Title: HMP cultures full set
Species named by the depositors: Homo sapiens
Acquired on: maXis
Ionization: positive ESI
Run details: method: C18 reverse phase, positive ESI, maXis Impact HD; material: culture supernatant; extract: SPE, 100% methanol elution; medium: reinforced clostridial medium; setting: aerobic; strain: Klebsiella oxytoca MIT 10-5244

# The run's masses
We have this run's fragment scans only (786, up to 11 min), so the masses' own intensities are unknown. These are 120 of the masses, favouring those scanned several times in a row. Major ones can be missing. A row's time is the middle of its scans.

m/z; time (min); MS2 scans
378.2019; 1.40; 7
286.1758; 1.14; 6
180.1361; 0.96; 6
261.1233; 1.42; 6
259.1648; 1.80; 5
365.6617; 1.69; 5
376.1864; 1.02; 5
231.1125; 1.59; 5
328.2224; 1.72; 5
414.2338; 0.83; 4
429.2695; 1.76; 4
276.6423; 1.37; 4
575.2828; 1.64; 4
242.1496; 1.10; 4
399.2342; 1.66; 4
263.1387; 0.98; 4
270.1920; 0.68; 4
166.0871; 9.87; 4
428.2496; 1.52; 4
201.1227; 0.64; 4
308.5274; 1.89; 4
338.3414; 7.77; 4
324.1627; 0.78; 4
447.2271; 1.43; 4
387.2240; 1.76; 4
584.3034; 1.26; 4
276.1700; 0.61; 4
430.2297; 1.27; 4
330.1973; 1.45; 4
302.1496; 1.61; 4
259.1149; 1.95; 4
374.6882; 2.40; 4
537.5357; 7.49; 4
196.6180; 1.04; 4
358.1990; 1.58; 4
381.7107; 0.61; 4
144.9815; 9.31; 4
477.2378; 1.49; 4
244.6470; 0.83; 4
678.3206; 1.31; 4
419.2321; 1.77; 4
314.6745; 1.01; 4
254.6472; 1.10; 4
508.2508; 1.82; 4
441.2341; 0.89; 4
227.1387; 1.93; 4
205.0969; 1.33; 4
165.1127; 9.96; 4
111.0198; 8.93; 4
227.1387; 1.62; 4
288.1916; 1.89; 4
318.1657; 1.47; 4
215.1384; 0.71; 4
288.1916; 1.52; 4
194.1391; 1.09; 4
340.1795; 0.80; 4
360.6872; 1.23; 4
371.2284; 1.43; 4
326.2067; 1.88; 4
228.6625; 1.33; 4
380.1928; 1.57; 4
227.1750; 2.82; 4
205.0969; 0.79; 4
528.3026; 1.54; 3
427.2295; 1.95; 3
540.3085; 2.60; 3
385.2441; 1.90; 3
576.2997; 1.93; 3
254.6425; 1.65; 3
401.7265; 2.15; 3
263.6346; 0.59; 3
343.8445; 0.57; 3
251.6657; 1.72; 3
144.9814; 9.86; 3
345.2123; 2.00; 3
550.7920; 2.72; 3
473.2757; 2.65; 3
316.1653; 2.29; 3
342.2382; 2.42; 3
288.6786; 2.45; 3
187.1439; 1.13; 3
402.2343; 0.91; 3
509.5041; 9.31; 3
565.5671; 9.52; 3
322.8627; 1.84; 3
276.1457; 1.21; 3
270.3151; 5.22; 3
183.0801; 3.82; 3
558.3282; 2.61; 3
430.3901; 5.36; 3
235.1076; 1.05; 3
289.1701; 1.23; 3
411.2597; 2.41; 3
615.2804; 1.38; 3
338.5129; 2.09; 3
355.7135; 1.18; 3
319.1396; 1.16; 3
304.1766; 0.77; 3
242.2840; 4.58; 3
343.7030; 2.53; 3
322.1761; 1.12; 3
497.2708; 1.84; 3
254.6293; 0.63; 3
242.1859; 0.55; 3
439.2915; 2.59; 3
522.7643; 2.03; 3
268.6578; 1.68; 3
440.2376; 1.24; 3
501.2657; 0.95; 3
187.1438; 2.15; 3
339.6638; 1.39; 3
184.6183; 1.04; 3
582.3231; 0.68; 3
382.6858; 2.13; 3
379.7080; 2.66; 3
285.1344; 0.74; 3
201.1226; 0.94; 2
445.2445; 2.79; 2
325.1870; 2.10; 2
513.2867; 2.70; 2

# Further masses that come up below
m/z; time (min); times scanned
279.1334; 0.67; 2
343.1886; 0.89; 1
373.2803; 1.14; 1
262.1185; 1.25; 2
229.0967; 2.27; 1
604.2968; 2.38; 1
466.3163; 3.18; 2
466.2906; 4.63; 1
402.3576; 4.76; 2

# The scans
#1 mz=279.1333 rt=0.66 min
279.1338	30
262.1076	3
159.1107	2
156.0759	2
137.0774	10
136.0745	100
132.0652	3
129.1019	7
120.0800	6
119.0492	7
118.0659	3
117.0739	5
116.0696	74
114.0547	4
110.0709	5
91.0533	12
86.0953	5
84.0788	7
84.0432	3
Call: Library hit: tyrosyl-proline; C14H18N2O4; [M+H]+; C(=O)(C(N)Cc1ccc(O)cc1)N1CCCC1C(=O)O. (Organic acids and derivatives / Carboxylic acids and derivatives).
Peak assignments: 279.1338 C14H19N2O4+ precursor; 262.1076 C14H16NO4+ loss of NH3; 136.0745 C8H10NO+ tyrosine immonium; 119.0492 C8H7O+ loss of C6H12N2O3; 116.0696 C5H10NO2+ loss of C9H9NO2; 114.0547 C5H8NO2+ loss of C9H11NO2; 91.0533 C7H7+ benzyl/tropylium; 86.0953 C5H12N+ loss of C9H7NO4; 84.0432 C4H6NO+ loss of C10H13NO3

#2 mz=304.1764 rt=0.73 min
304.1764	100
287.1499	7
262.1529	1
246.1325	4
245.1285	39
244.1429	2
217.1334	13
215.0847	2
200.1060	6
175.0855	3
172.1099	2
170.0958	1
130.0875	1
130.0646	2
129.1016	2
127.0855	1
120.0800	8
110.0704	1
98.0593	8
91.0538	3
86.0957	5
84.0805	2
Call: [M+H]+ of C15H21N5O2; probably N=C(N)NCCCC1NC(=O)C(Cc2ccccc2)NC1=O or a near isomer. Likely class: Carboxylic acids and derivatives.
Peak assignments: 304.1764 C15H22N5O2+ precursor; 287.1499 C15H19N4O2+ loss of NH3; 245.1285 C14H17N2O2+ loss of CH5N3; 244.1429 C14H18N3O+ loss of CH4N2O; 217.1334 C13H17N2O+ loss of C2H5N3O; 200.1060 C13H14NO+ loss of C2H8N4O; 175.0855 C10H11N2O+ loss of C5H11N3O; 130.0646 C9H8N+ loss of C6H14N4O2; 98.0593 C5H8NO+; 91.0538 C7H7+; 86.0957 C5H12N+; 84.0805 C5H10N+

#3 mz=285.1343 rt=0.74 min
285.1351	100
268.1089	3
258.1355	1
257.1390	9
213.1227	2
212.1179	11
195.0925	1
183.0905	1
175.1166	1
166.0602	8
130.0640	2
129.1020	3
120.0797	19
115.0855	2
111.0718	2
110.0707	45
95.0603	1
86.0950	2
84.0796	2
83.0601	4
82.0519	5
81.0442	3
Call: Tentatively CYCLO(-HIS-PHE), O=C1NC(Cc2cnc[nH]2)C(=O)NC1Cc1ccccc1 or a related isomer (C15H16N4O2, [M+H]+). Likely class: Carboxylic acids and derivatives.
Peak assignments: 285.1351 C15H17N4O2+ precursor; 268.1089 C15H14N3O2+ loss of NH3; 257.1390 C14H17N4O+ loss of CO; 212.1179 C13H14N3+ loss of C2H3NO2; 166.0602 C7H8N3O2+ loss of C8H9N; 110.0707 C5H8N3+ loss of C10H9NO2; 86.0950 C5H12N+ loss of C10H5N3O2; 84.0796 C5H10N+; 83.0601 C4H7N2+; 81.0442 C4H5N2+

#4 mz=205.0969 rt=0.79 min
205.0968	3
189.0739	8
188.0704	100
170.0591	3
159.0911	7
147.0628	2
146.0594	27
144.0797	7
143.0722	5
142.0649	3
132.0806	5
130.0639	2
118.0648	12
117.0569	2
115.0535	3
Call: Level 2: Tryptophan | C11H12N2O2 | [M+H]+ | NC(Cc1c[nH]c2ccccc12)C(=O)O The spectrum does not separate it from O=C(O)CNCc1c[nH]c2ccccc12. Belongs to Organoheterocyclic compounds > Indoles and derivatives.
Peak assignments: 205.0968 C11H13N2O2+ precursor; 188.0704 C11H10NO2+ loss of NH3; 170.0591 C11H8NO+ loss of H2O + NH3; 159.0911 C10H11N2+ loss of CH2O2; 146.0594 C9H8NO+ loss of C2H5NO; 144.0797 C10H10N+ loss of CH3NO2; 142.0649 C10H8N+ loss of CH5NO2; 132.0806 C9H10N+ loss of C2H3NO2; 130.0639 C9H8N+ loss of C2H5NO2; 118.0648 C8H8N+ loss of C3H5NO2; 115.0535 C9H7+ loss of C2H6N2O2

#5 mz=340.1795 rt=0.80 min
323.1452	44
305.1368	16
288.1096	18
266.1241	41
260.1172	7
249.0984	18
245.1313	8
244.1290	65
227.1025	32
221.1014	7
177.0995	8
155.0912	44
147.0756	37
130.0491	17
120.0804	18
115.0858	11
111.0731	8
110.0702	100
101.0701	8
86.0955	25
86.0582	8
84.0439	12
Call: [M+H]+ of C18H21N5O2; best candidate, uncertain: Alogliptin, Cn1c(=O)cc(N2CCCC(N)C2)n(Cc2ccccc2C#N)c1=O. This scan alone may not settle the call.
Structure candidates for C18H21N5O2 [M+H]+, most likely first: Alogliptin, Cn1c(=O)cc(N2CCCC(N)C2)n(Cc2ccccc2C#N)c1=O: 53%; none of these: 47%
Peak assignments: 305.1368 C18H17N4O+ loss of H2O + NH3; 260.1172 C17H14N3+; 249.0984 C14H11N5+•; 221.1014 C10H13N4O2+ loss of C8H9N; 155.0912 C6H11N4O+ loss of C12H11NO; 115.0858 C5H11N2O+; 110.0702 C5H8N3+; 101.0701 C4H9N2O+; 86.0955 C5H12N+; 84.0439 C4H6NO+

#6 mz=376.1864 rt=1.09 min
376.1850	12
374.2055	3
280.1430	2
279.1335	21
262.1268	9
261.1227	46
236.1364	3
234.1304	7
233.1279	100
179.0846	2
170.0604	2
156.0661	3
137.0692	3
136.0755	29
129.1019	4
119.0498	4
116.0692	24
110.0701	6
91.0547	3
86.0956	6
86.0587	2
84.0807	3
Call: [M+H]+ of C19H25N3O5; probably Pro-Tyr-Pro, O=C(NC(Cc1ccc(O)cc1)C(=O)N1CCCC1C(=O)O)C1CCCN1 or a near isomer.
Peak assignments: 376.1850 C19H26N3O5+ precursor; 279.1335 C14H19N2O4+ loss of C5H7NO; 261.1227 C14H17N2O3+ loss of C5H9NO2; 233.1279 C13H17N2O2+ loss of C6H9NO3; 136.0755 C8H10NO+; 116.0692 C5H10NO2+; 110.0701 C5H8N3+; 86.0956 C5H12N+

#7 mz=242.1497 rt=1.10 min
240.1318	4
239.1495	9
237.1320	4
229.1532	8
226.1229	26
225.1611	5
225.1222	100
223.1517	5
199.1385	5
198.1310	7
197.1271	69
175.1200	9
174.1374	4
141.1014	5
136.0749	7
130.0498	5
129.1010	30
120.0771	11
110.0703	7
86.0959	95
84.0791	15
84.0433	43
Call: Tentatively CC(C)CC1NC(=O)C(CCC(N)=O)NC1=O or a related isomer (C11H19N3O3, [M+H]+). Likely class: Carboxylic acids and derivatives.
Peak assignments: 225.1222 C11H17N2O3+ loss of NH3; 197.1271 C10H17N2O2+ loss of CH3NO; 141.1014 C7H13N2O+ loss of C4H7NO2; 136.0749 C8H10NO+ loss of C3H10N2O2; 130.0498 C5H8NO3+ loss of C6H12N2; 110.0703 C5H8N3+ loss of C6H12O3; 86.0959 C5H12N+ loss of C6H8N2O3; 84.0433 C4H6NO+ loss of C7H14N2O2

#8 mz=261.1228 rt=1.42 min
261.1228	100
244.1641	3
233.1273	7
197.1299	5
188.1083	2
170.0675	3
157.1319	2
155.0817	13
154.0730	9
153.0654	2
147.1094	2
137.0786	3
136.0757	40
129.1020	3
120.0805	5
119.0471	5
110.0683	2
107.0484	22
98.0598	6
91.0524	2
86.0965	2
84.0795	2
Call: [M+H]+ of C14H16N2O3. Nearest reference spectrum cyclo(tyrosyl-prolyl), O=C1C(Cc2ccc(O)cc2)N=C(O)C2CCCN12; the fit is partial, so an isomer is as likely. Belongs to Organic acids and derivatives > Carboxylic acids and derivatives.
Peak assignments: 261.1228 C14H17N2O3+ precursor; 233.1273 C13H17N2O2+ loss of CO; 155.0817 C7H11N2O2+ loss of C7H6O; 154.0730 C7H10N2O2+•; 153.0654 C7H9N2O2+ loss of C7H8O; 136.0757 C8H10NO+ loss of C6H7NO2; 107.0484 C7H7O+ loss of C7H10N2O2; 98.0598 C5H8NO+ loss of C9H9NO2

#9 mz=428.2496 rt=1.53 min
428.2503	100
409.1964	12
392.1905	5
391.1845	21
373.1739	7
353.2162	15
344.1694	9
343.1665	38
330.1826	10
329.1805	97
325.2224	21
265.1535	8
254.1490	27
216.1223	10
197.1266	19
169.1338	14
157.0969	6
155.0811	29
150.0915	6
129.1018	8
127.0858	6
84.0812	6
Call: [M+H]+ of C19H33N5O6; probably CC(C)C(N)C(=O)N1CCCC1C(=O)NCC(=O)NC(C(=O)NCC(=O)O)C(C)C or a near isomer. Likely class: Polypeptides.
Peak assignments: 428.2503 C19H34N5O6+ precursor; 353.2162 C17H29N4O4+ loss of C2H5NO2; 329.1805 C14H25N4O5+ loss of C5H9NO; 325.2224 C16H29N4O3+ loss of C3H5NO3; 265.1535 C14H21N2O3+ loss of C5H13N3O3; 254.1490 C12H20N3O3+ loss of C7H14N2O3; 169.1338 C9H17N2O+; 157.0969 C7H13N2O2+; 155.0811 C7H11N2O2+; 150.0915 C9H12NO+; 127.0858 C6H11N2O+; 84.0812 C5H10N+

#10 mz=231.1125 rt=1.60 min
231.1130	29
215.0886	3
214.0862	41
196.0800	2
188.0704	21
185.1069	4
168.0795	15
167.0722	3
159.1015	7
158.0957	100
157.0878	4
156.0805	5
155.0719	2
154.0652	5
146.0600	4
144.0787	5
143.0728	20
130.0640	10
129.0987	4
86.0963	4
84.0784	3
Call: Tetrahydroharman-3-carboxylic acid, C13H14N2O2, [M+H]+, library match (level 2). SMILES CC1NC(C(=O)O)Cc2c1[nH]c1ccccc21. Class: Alkaloids and derivatives / Harmala alkaloids.
Peak assignments: 231.1130 C13H15N2O2+ precursor; 214.0862 C13H12NO2+ loss of NH3; 188.0704 C11H10NO2+ loss of C2H5N; 185.1069 C12H13N2+ loss of CH2O2; 168.0795 C12H10N+ loss of CH5NO2; 158.0957 C11H12N+ loss of C2H3NO2; 156.0805 C11H10N+ loss of C2H5NO2; 154.0652 C11H8N+ loss of C2H7NO2; 146.0600 C9H8NO+ loss of C4H7NO; 143.0728 C10H9N+•; 130.0640 C9H8N+ indolylmethyl (quinolinium)

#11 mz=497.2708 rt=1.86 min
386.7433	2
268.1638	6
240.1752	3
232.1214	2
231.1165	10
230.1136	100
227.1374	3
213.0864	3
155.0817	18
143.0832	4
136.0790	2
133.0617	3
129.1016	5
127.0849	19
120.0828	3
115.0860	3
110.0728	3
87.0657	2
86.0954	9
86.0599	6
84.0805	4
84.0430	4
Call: Tentatively CCC(C)C(NC(=O)C1CCCN1C(=O)CN)C(=O)N1CCCC1C(=O)NC(CC(N)=O)C(=O)O or a related isomer (C22H36N6O7, [M+H]+). Likely class: Polypeptides.
Peak assignments: 268.1638 C13H22N3O3+; 230.1136 C9H16N3O4+; 155.0817 C7H11N2O2+; 86.0954 C5H12N+; 86.0599 C4H8NO+

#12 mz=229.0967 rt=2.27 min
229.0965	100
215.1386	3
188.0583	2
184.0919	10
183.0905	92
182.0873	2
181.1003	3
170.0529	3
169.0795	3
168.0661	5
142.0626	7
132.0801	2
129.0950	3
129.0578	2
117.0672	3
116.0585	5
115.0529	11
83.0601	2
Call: [M+H]+ of C13H12N2O2; best candidate, uncertain: CC1=NC(C(=O)O)Cc2c1[nH]c1ccccc21. This scan alone may not settle the call.
Structure candidates for C13H12N2O2 [M+H]+, most likely first: CC1=NC(C(=O)O)Cc2c1[nH]c1ccccc21: 56%; none of these: 44%
Peak assignments: 229.0965 C13H13N2O2+ precursor; 183.0905 C12H11N2+ loss of CH2O2; 115.0529 C9H7+ loss of C4H6N2O2

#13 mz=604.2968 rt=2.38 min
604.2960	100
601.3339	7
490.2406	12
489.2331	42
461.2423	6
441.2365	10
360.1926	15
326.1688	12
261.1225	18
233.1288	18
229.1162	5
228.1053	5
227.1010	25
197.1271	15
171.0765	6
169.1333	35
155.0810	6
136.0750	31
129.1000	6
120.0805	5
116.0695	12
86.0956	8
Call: [M+H]+ of C29H41N5O9; probably beta-casochemotide-1, CC(C)C(NC(=O)C1CCCN1C(=O)C(N)Cc1ccc(O)cc1)C(=O)NC(CCC(=O)O)C(=O)N1CCCC1C(=O)O or a near isomer. Likely class: Polypeptides.
Peak assignments: 604.2960 C29H42N5O9+ precursor; 489.2331 C24H33N4O7+ loss of C5H9NO2; 461.2423 C28H33N2O4+; 326.1688 C15H24N3O5+; 261.1225 C14H17N2O3+; 233.1288 C13H17N2O2+; 227.1010 C10H15N2O4+; 197.1271 C10H17N2O2+; 171.0765 C7H11N2O3+; 169.1333 C9H17N2O+; 155.0810 C7H11N2O2+; 136.0750 C8H10NO+; 116.0695 C5H10NO2+; 86.0956 C5H12N+

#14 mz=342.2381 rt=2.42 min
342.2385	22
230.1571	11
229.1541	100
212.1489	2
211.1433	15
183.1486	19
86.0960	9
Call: diprotin A, C17H31N3O4, [M+H]+, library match (level 2). SMILES CCC(C)C(N)C(=O)N1CCCC1C(=O)NC(C(=O)O)C(C)CC Regioisomers cannot be ruled out by MS2. Class: Organic acids and derivatives > Carboxylic acids and derivatives.
Peak assignments: 342.2385 C17H32N3O4+ precursor; 229.1541 C11H21N2O3+ loss of C6H11NO; 211.1433 C11H19N2O2+ loss of C6H13NO2; 183.1486 C10H19N2O+ loss of C7H13NO3; 86.0960 C5H12N+

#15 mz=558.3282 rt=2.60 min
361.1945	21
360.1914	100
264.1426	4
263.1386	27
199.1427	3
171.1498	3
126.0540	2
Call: [M+H]+ of C29H43N5O6; probably CC(C)C(N)C(=O)NC(C(=O)N1CCCC1C(=O)N1CCCC1C(=O)NC(Cc1ccccc1)C(=O)O)C(C)C or a near isomer. Likely class: Polypeptides.
Peak assignments: 360.1914 C19H26N3O4+ loss of C10H18N2O2; 263.1386 C14H19N2O3+

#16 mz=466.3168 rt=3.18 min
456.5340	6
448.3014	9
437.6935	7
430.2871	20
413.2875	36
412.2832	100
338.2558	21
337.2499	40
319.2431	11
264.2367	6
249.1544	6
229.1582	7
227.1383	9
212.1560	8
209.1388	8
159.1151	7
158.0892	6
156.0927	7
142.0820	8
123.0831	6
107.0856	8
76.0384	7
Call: [M+H]+ of C26H43NO6: glycocholic acid, CC(CCC(=O)NCC(=O)O)C1CCC2C3C(O)CC4CC(O)CCC4(C)C3CC(O)C12C, or an isomer much like it. Likely class: Steroids and steroid derivatives.
Structure candidates for C26H43NO6 [M+H]+, most likely first: glycocholic acid, CC(CCC(=O)NCC(=O)O)C1CCC2C3C(O)CC4CC(O)CCC4(C)C3CC(O)C12C: 27%; CC(CCC(=O)NCC(=O)O)C1CCC2C3(O)CCC4CC(O)CCC4(C)C3CC(O)C12C: 11%; glycohyocholic acid, CC(CCC(=O)NCC(=O)O)C1CCC2C3C(O)C(O)C4CC(O)CCC4(C)C3CCC12C: 8%; none of these: 54%
Peak assignments: 448.3014 C26H42NO5+ loss of H2O; 412.2832 C26H38NO3+ loss of 3 H2O; 337.2499 C24H33O+; 319.2431 C24H31+; 229.1582 C16H21O+; 209.1388 C9H21O5+; 159.1151 C12H15+; 107.0856 C8H11+; 76.0384 C2H6NO2+

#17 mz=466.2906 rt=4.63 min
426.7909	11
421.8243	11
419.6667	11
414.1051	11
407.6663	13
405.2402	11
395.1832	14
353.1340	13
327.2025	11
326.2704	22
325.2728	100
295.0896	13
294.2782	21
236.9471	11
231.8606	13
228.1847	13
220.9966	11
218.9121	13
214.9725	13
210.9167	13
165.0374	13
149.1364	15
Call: Lipid: LPE 17:1 (C22H44NO7P, [M+H]+).
Peak assignments: 405.2402 C20H38O6P+ loss of C2H7NO; 326.2704 C19H36NO3+ loss of C3H9O4P; 325.2728 C20H37O3+ loss of C2H8NO4P; 294.2782 C19H36NO+ loss of C3H9O6P

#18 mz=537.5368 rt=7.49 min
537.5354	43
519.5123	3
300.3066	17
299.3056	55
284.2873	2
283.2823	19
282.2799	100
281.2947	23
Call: Tentatively N-[2-(hexadecanoylamino)ethyl]hexadecanamide, CCCCCCCCCCCCCCCC(=O)NCCNC(=O)CCCCCCCCCCCCCCC or a related isomer (C34H68N2O2, [M+H]+). Likely class: Fatty Acyls.
Peak assignments: 537.5354 C34H69N2O2+ precursor; 299.3056 C18H39N2O+; 282.2799 C18H36NO+; 281.2947 C18H37N2+

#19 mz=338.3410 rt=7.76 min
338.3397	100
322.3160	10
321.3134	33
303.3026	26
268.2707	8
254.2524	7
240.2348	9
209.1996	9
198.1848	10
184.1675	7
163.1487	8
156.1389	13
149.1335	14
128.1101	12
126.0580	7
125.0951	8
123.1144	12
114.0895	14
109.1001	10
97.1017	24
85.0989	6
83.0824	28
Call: Probably FA 22:1 amide, C22H43NO, as [M+H]+.

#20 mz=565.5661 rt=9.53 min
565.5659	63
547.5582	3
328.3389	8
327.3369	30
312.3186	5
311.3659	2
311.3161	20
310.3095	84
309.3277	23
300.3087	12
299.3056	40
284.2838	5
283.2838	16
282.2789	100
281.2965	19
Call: [M+H]+ of C36H72N2O2; probably N-[2-(hexadecanoylamino)ethyl]octadecanamide, CCCCCCCCCCCCCCCCCC(=O)NCCNC(=O)CCCCCCCCCCCCCCC or a near isomer. Likely class: Fatty Acyls.
Peak assignments: 565.5659 C36H73N2O2+ precursor; 327.3369 C20H43N2O+; 310.3095 C20H40NO+; 309.3277 C20H41N2+; 299.3056 C18H39N2O+; 282.2789 C18H36NO+; 281.2965 C18H37N2+

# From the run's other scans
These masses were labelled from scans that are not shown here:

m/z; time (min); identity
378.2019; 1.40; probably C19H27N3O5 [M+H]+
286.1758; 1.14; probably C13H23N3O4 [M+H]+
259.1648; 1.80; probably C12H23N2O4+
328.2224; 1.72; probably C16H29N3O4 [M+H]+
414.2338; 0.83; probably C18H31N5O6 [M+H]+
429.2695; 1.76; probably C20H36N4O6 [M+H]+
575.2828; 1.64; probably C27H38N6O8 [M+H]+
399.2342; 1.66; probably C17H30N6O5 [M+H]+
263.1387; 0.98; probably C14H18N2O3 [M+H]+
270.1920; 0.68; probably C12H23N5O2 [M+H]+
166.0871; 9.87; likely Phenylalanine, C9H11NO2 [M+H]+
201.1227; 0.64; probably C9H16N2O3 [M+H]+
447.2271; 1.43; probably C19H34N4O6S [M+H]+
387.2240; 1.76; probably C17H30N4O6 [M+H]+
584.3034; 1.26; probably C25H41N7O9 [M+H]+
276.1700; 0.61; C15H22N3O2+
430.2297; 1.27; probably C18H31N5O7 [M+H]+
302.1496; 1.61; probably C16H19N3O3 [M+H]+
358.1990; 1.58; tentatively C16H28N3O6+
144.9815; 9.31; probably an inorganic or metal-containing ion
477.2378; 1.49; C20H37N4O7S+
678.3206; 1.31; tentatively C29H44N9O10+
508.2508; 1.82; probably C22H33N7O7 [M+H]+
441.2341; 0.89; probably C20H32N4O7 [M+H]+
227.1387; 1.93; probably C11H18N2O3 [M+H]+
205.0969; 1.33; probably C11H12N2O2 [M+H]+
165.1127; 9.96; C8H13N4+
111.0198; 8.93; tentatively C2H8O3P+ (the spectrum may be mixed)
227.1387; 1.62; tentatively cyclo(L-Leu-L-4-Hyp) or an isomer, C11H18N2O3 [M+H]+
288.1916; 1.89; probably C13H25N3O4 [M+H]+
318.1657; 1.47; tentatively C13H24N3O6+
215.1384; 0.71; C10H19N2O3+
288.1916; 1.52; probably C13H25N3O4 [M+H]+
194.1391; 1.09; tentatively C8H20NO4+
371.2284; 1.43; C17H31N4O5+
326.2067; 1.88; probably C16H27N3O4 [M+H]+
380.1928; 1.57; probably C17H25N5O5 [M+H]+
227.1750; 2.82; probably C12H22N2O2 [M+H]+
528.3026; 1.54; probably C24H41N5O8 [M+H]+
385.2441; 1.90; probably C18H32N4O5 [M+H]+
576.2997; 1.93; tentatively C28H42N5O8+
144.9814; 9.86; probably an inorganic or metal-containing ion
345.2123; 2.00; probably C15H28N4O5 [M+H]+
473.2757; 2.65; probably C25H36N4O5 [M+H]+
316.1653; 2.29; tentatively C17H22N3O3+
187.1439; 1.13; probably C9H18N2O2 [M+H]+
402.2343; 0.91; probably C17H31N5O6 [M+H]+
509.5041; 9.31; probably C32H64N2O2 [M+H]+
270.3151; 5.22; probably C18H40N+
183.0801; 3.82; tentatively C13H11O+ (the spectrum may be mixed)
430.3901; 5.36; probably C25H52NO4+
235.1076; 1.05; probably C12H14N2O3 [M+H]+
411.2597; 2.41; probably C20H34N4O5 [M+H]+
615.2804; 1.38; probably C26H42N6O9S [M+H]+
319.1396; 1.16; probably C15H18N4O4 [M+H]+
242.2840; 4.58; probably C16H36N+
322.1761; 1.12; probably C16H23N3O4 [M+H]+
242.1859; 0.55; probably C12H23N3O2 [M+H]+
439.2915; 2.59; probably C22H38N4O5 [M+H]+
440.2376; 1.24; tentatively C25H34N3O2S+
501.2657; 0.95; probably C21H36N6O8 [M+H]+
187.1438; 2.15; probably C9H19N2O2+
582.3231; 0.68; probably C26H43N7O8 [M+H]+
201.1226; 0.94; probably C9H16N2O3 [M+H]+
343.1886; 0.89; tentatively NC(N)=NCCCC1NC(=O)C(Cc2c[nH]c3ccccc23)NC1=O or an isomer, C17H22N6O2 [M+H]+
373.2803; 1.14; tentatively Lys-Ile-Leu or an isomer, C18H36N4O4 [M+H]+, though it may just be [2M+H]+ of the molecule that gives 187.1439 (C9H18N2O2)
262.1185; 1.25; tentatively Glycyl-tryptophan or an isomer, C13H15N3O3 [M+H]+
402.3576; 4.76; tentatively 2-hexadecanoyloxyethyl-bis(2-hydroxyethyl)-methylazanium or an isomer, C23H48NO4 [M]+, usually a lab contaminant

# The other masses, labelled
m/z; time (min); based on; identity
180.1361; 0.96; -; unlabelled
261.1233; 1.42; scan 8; tentatively cyclo(tyrosyl-prolyl) or an isomer, C14H16N2O3 [M+H]+
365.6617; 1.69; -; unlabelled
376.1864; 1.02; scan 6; likely Pro-Tyr-Pro or an isomer, C19H25N3O5 [M+H]+
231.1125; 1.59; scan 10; putatively Tetrahydroharman-3-carboxylic acid, C13H14N2O2 [M+H]+
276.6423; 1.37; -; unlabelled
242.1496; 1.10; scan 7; tentatively CC(C)CC1NC(=O)C(CCC(N)=O)NC1=O or an isomer, C11H19N3O3 [M+H]+
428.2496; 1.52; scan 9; likely CC(C)C(N)C(=O)N1CCCC1C(=O)NCC(=O)NC(C(=O)NCC(=O)O)C(C)C or an isomer, C19H33N5O6 [M+H]+
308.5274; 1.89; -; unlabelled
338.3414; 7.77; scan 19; likely FA 22:1 amide, C22H43NO [M+H]+, usually a lab contaminant
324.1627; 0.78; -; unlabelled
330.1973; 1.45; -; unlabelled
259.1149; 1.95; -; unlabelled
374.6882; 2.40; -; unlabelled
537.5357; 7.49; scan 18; tentatively N-[2-(hexadecanoylamino)ethyl]hexadecanamide or an isomer, C34H68N2O2 [M+H]+, usually a lab contaminant
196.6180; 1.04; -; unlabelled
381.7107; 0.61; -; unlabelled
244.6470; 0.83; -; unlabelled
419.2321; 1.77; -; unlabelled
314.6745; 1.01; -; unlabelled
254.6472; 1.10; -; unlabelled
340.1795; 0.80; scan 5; tentatively Alogliptin, C18H21N5O2 [M+H]+
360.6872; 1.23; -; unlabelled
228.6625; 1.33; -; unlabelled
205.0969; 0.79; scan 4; putatively Tryptophan or an isomer, C11H12N2O2 [M+H]+
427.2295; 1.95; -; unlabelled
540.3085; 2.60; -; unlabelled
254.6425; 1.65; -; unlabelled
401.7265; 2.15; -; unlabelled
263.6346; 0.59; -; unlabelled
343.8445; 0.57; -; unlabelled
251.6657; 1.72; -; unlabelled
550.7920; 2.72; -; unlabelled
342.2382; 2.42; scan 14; putatively diprotin A or an isomer, C17H31N3O4 [M+H]+
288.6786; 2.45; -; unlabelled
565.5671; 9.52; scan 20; likely N-[2-(hexadecanoylamino)ethyl]octadecanamide or an isomer, C36H72N2O2 [M+H]+, usually a lab contaminant
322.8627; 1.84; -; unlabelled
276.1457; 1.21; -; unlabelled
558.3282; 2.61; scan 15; likely CC(C)C(N)C(=O)NC(C(=O)N1CCCC1C(=O)N1CCCC1C(=O)NC(Cc1ccccc1)C(=O)O)C(C)C or an isomer, C29H43N5O6 [M+H]+
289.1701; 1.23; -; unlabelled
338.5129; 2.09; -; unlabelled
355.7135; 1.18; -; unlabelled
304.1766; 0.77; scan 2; likely N=C(N)NCCCC1NC(=O)C(Cc2ccccc2)NC1=O or an isomer, C15H21N5O2 [M+H]+
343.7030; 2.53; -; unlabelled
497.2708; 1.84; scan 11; tentatively CCC(C)C(NC(=O)C1CCCN1C(=O)CN)C(=O)N1CCCC1C(=O)NC(CC(N)=O)C(=O)O or an isomer, C22H36N6O7 [M+H]+
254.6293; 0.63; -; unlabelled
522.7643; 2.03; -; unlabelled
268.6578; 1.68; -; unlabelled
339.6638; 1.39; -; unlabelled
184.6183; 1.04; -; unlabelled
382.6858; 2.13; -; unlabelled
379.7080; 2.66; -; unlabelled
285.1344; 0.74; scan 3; tentatively CYCLO(-HIS-PHE) or an isomer, C15H16N4O2 [M+H]+
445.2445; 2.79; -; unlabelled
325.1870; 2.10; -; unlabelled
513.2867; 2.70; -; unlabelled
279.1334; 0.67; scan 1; putatively tyrosyl-proline, C14H18N2O4 [M+H]+
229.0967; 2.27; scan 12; tentatively CC1=NC(C(=O)O)Cc2c1[nH]c1ccccc21, C13H12N2O2 [M+H]+
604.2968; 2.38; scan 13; likely beta-casochemotide-1 or an isomer, C29H41N5O9 [M+H]+
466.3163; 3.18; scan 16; glycocholic acid or an isomer, C26H43NO6 [M+H]+
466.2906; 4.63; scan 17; LPE 17:1, C22H44NO7P [M+H]+

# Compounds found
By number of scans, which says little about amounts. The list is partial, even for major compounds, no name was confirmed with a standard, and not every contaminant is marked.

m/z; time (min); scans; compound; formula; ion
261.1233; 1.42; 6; tentatively cyclo(tyrosyl-prolyl) or an isomer; C14H16N2O3; [M+H]+
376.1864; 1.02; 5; likely Pro-Tyr-Pro or an isomer; C19H25N3O5; [M+H]+
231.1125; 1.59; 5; putatively Tetrahydroharman-3-carboxylic acid; C13H14N2O2; [M+H]+
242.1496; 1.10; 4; tentatively CC(C)CC1NC(=O)C(CCC(N)=O)NC1=O or an isomer; C11H19N3O3; [M+H]+
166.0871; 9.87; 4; likely Phenylalanine; C9H11NO2; [M+H]+
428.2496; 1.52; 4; likely CC(C)C(N)C(=O)N1CCCC1C(=O)NCC(=O)NC(C(=O)NCC(=O)O)C(C)C or an isomer; C19H33N5O6; [M+H]+
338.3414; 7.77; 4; likely FA 22:1 amide, usually a lab contaminant; C22H43NO; [M+H]+
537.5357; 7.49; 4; tentatively N-[2-(hexadecanoylamino)ethyl]hexadecanamide or an isomer, usually a lab contaminant; C34H68N2O2; [M+H]+
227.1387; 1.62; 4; tentatively cyclo(L-Leu-L-4-Hyp) or an isomer; C11H18N2O3; [M+H]+
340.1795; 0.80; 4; tentatively Alogliptin; C18H21N5O2; [M+H]+
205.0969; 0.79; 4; putatively Tryptophan or an isomer; C11H12N2O2; [M+H]+
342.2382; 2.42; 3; putatively diprotin A or an isomer; C17H31N3O4; [M+H]+
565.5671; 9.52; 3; likely N-[2-(hexadecanoylamino)ethyl]octadecanamide or an isomer, usually a lab contaminant; C36H72N2O2; [M+H]+
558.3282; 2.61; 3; likely CC(C)C(N)C(=O)NC(C(=O)N1CCCC1C(=O)N1CCCC1C(=O)NC(Cc1ccccc1)C(=O)O)C(C)C or an isomer; C29H43N5O6; [M+H]+
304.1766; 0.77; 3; likely N=C(N)NCCCC1NC(=O)C(Cc2ccccc2)NC1=O or an isomer; C15H21N5O2; [M+H]+
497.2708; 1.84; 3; tentatively CCC(C)C(NC(=O)C1CCCN1C(=O)CN)C(=O)N1CCCC1C(=O)NC(CC(N)=O)C(=O)O or an isomer; C22H36N6O7; [M+H]+
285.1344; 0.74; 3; tentatively CYCLO(-HIS-PHE) or an isomer; C15H16N4O2; [M+H]+
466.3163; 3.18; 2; glycocholic acid or an isomer; C26H43NO6; [M+H]+
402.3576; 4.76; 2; tentatively 2-hexadecanoyloxyethyl-bis(2-hydroxyethyl)-methylazanium or an isomer, usually a lab contaminant; C23H48NO4; [M]+
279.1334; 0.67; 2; putatively tyrosyl-proline; C14H18N2O4; [M+H]+
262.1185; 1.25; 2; tentatively Glycyl-tryptophan or an isomer; C13H15N3O3; [M+H]+
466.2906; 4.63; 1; LPE 17:1; C22H44NO7P; [M+H]+
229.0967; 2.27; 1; tentatively CC1=NC(C(=O)O)Cc2c1[nH]c1ccccc21; C13H12N2O2; [M+H]+
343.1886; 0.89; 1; tentatively NC(N)=NCCCC1NC(=O)C(Cc2c[nH]c3ccccc23)NC1=O or an isomer; C17H22N6O2; [M+H]+
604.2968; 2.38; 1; likely beta-casochemotide-1 or an isomer; C29H41N5O9; [M+H]+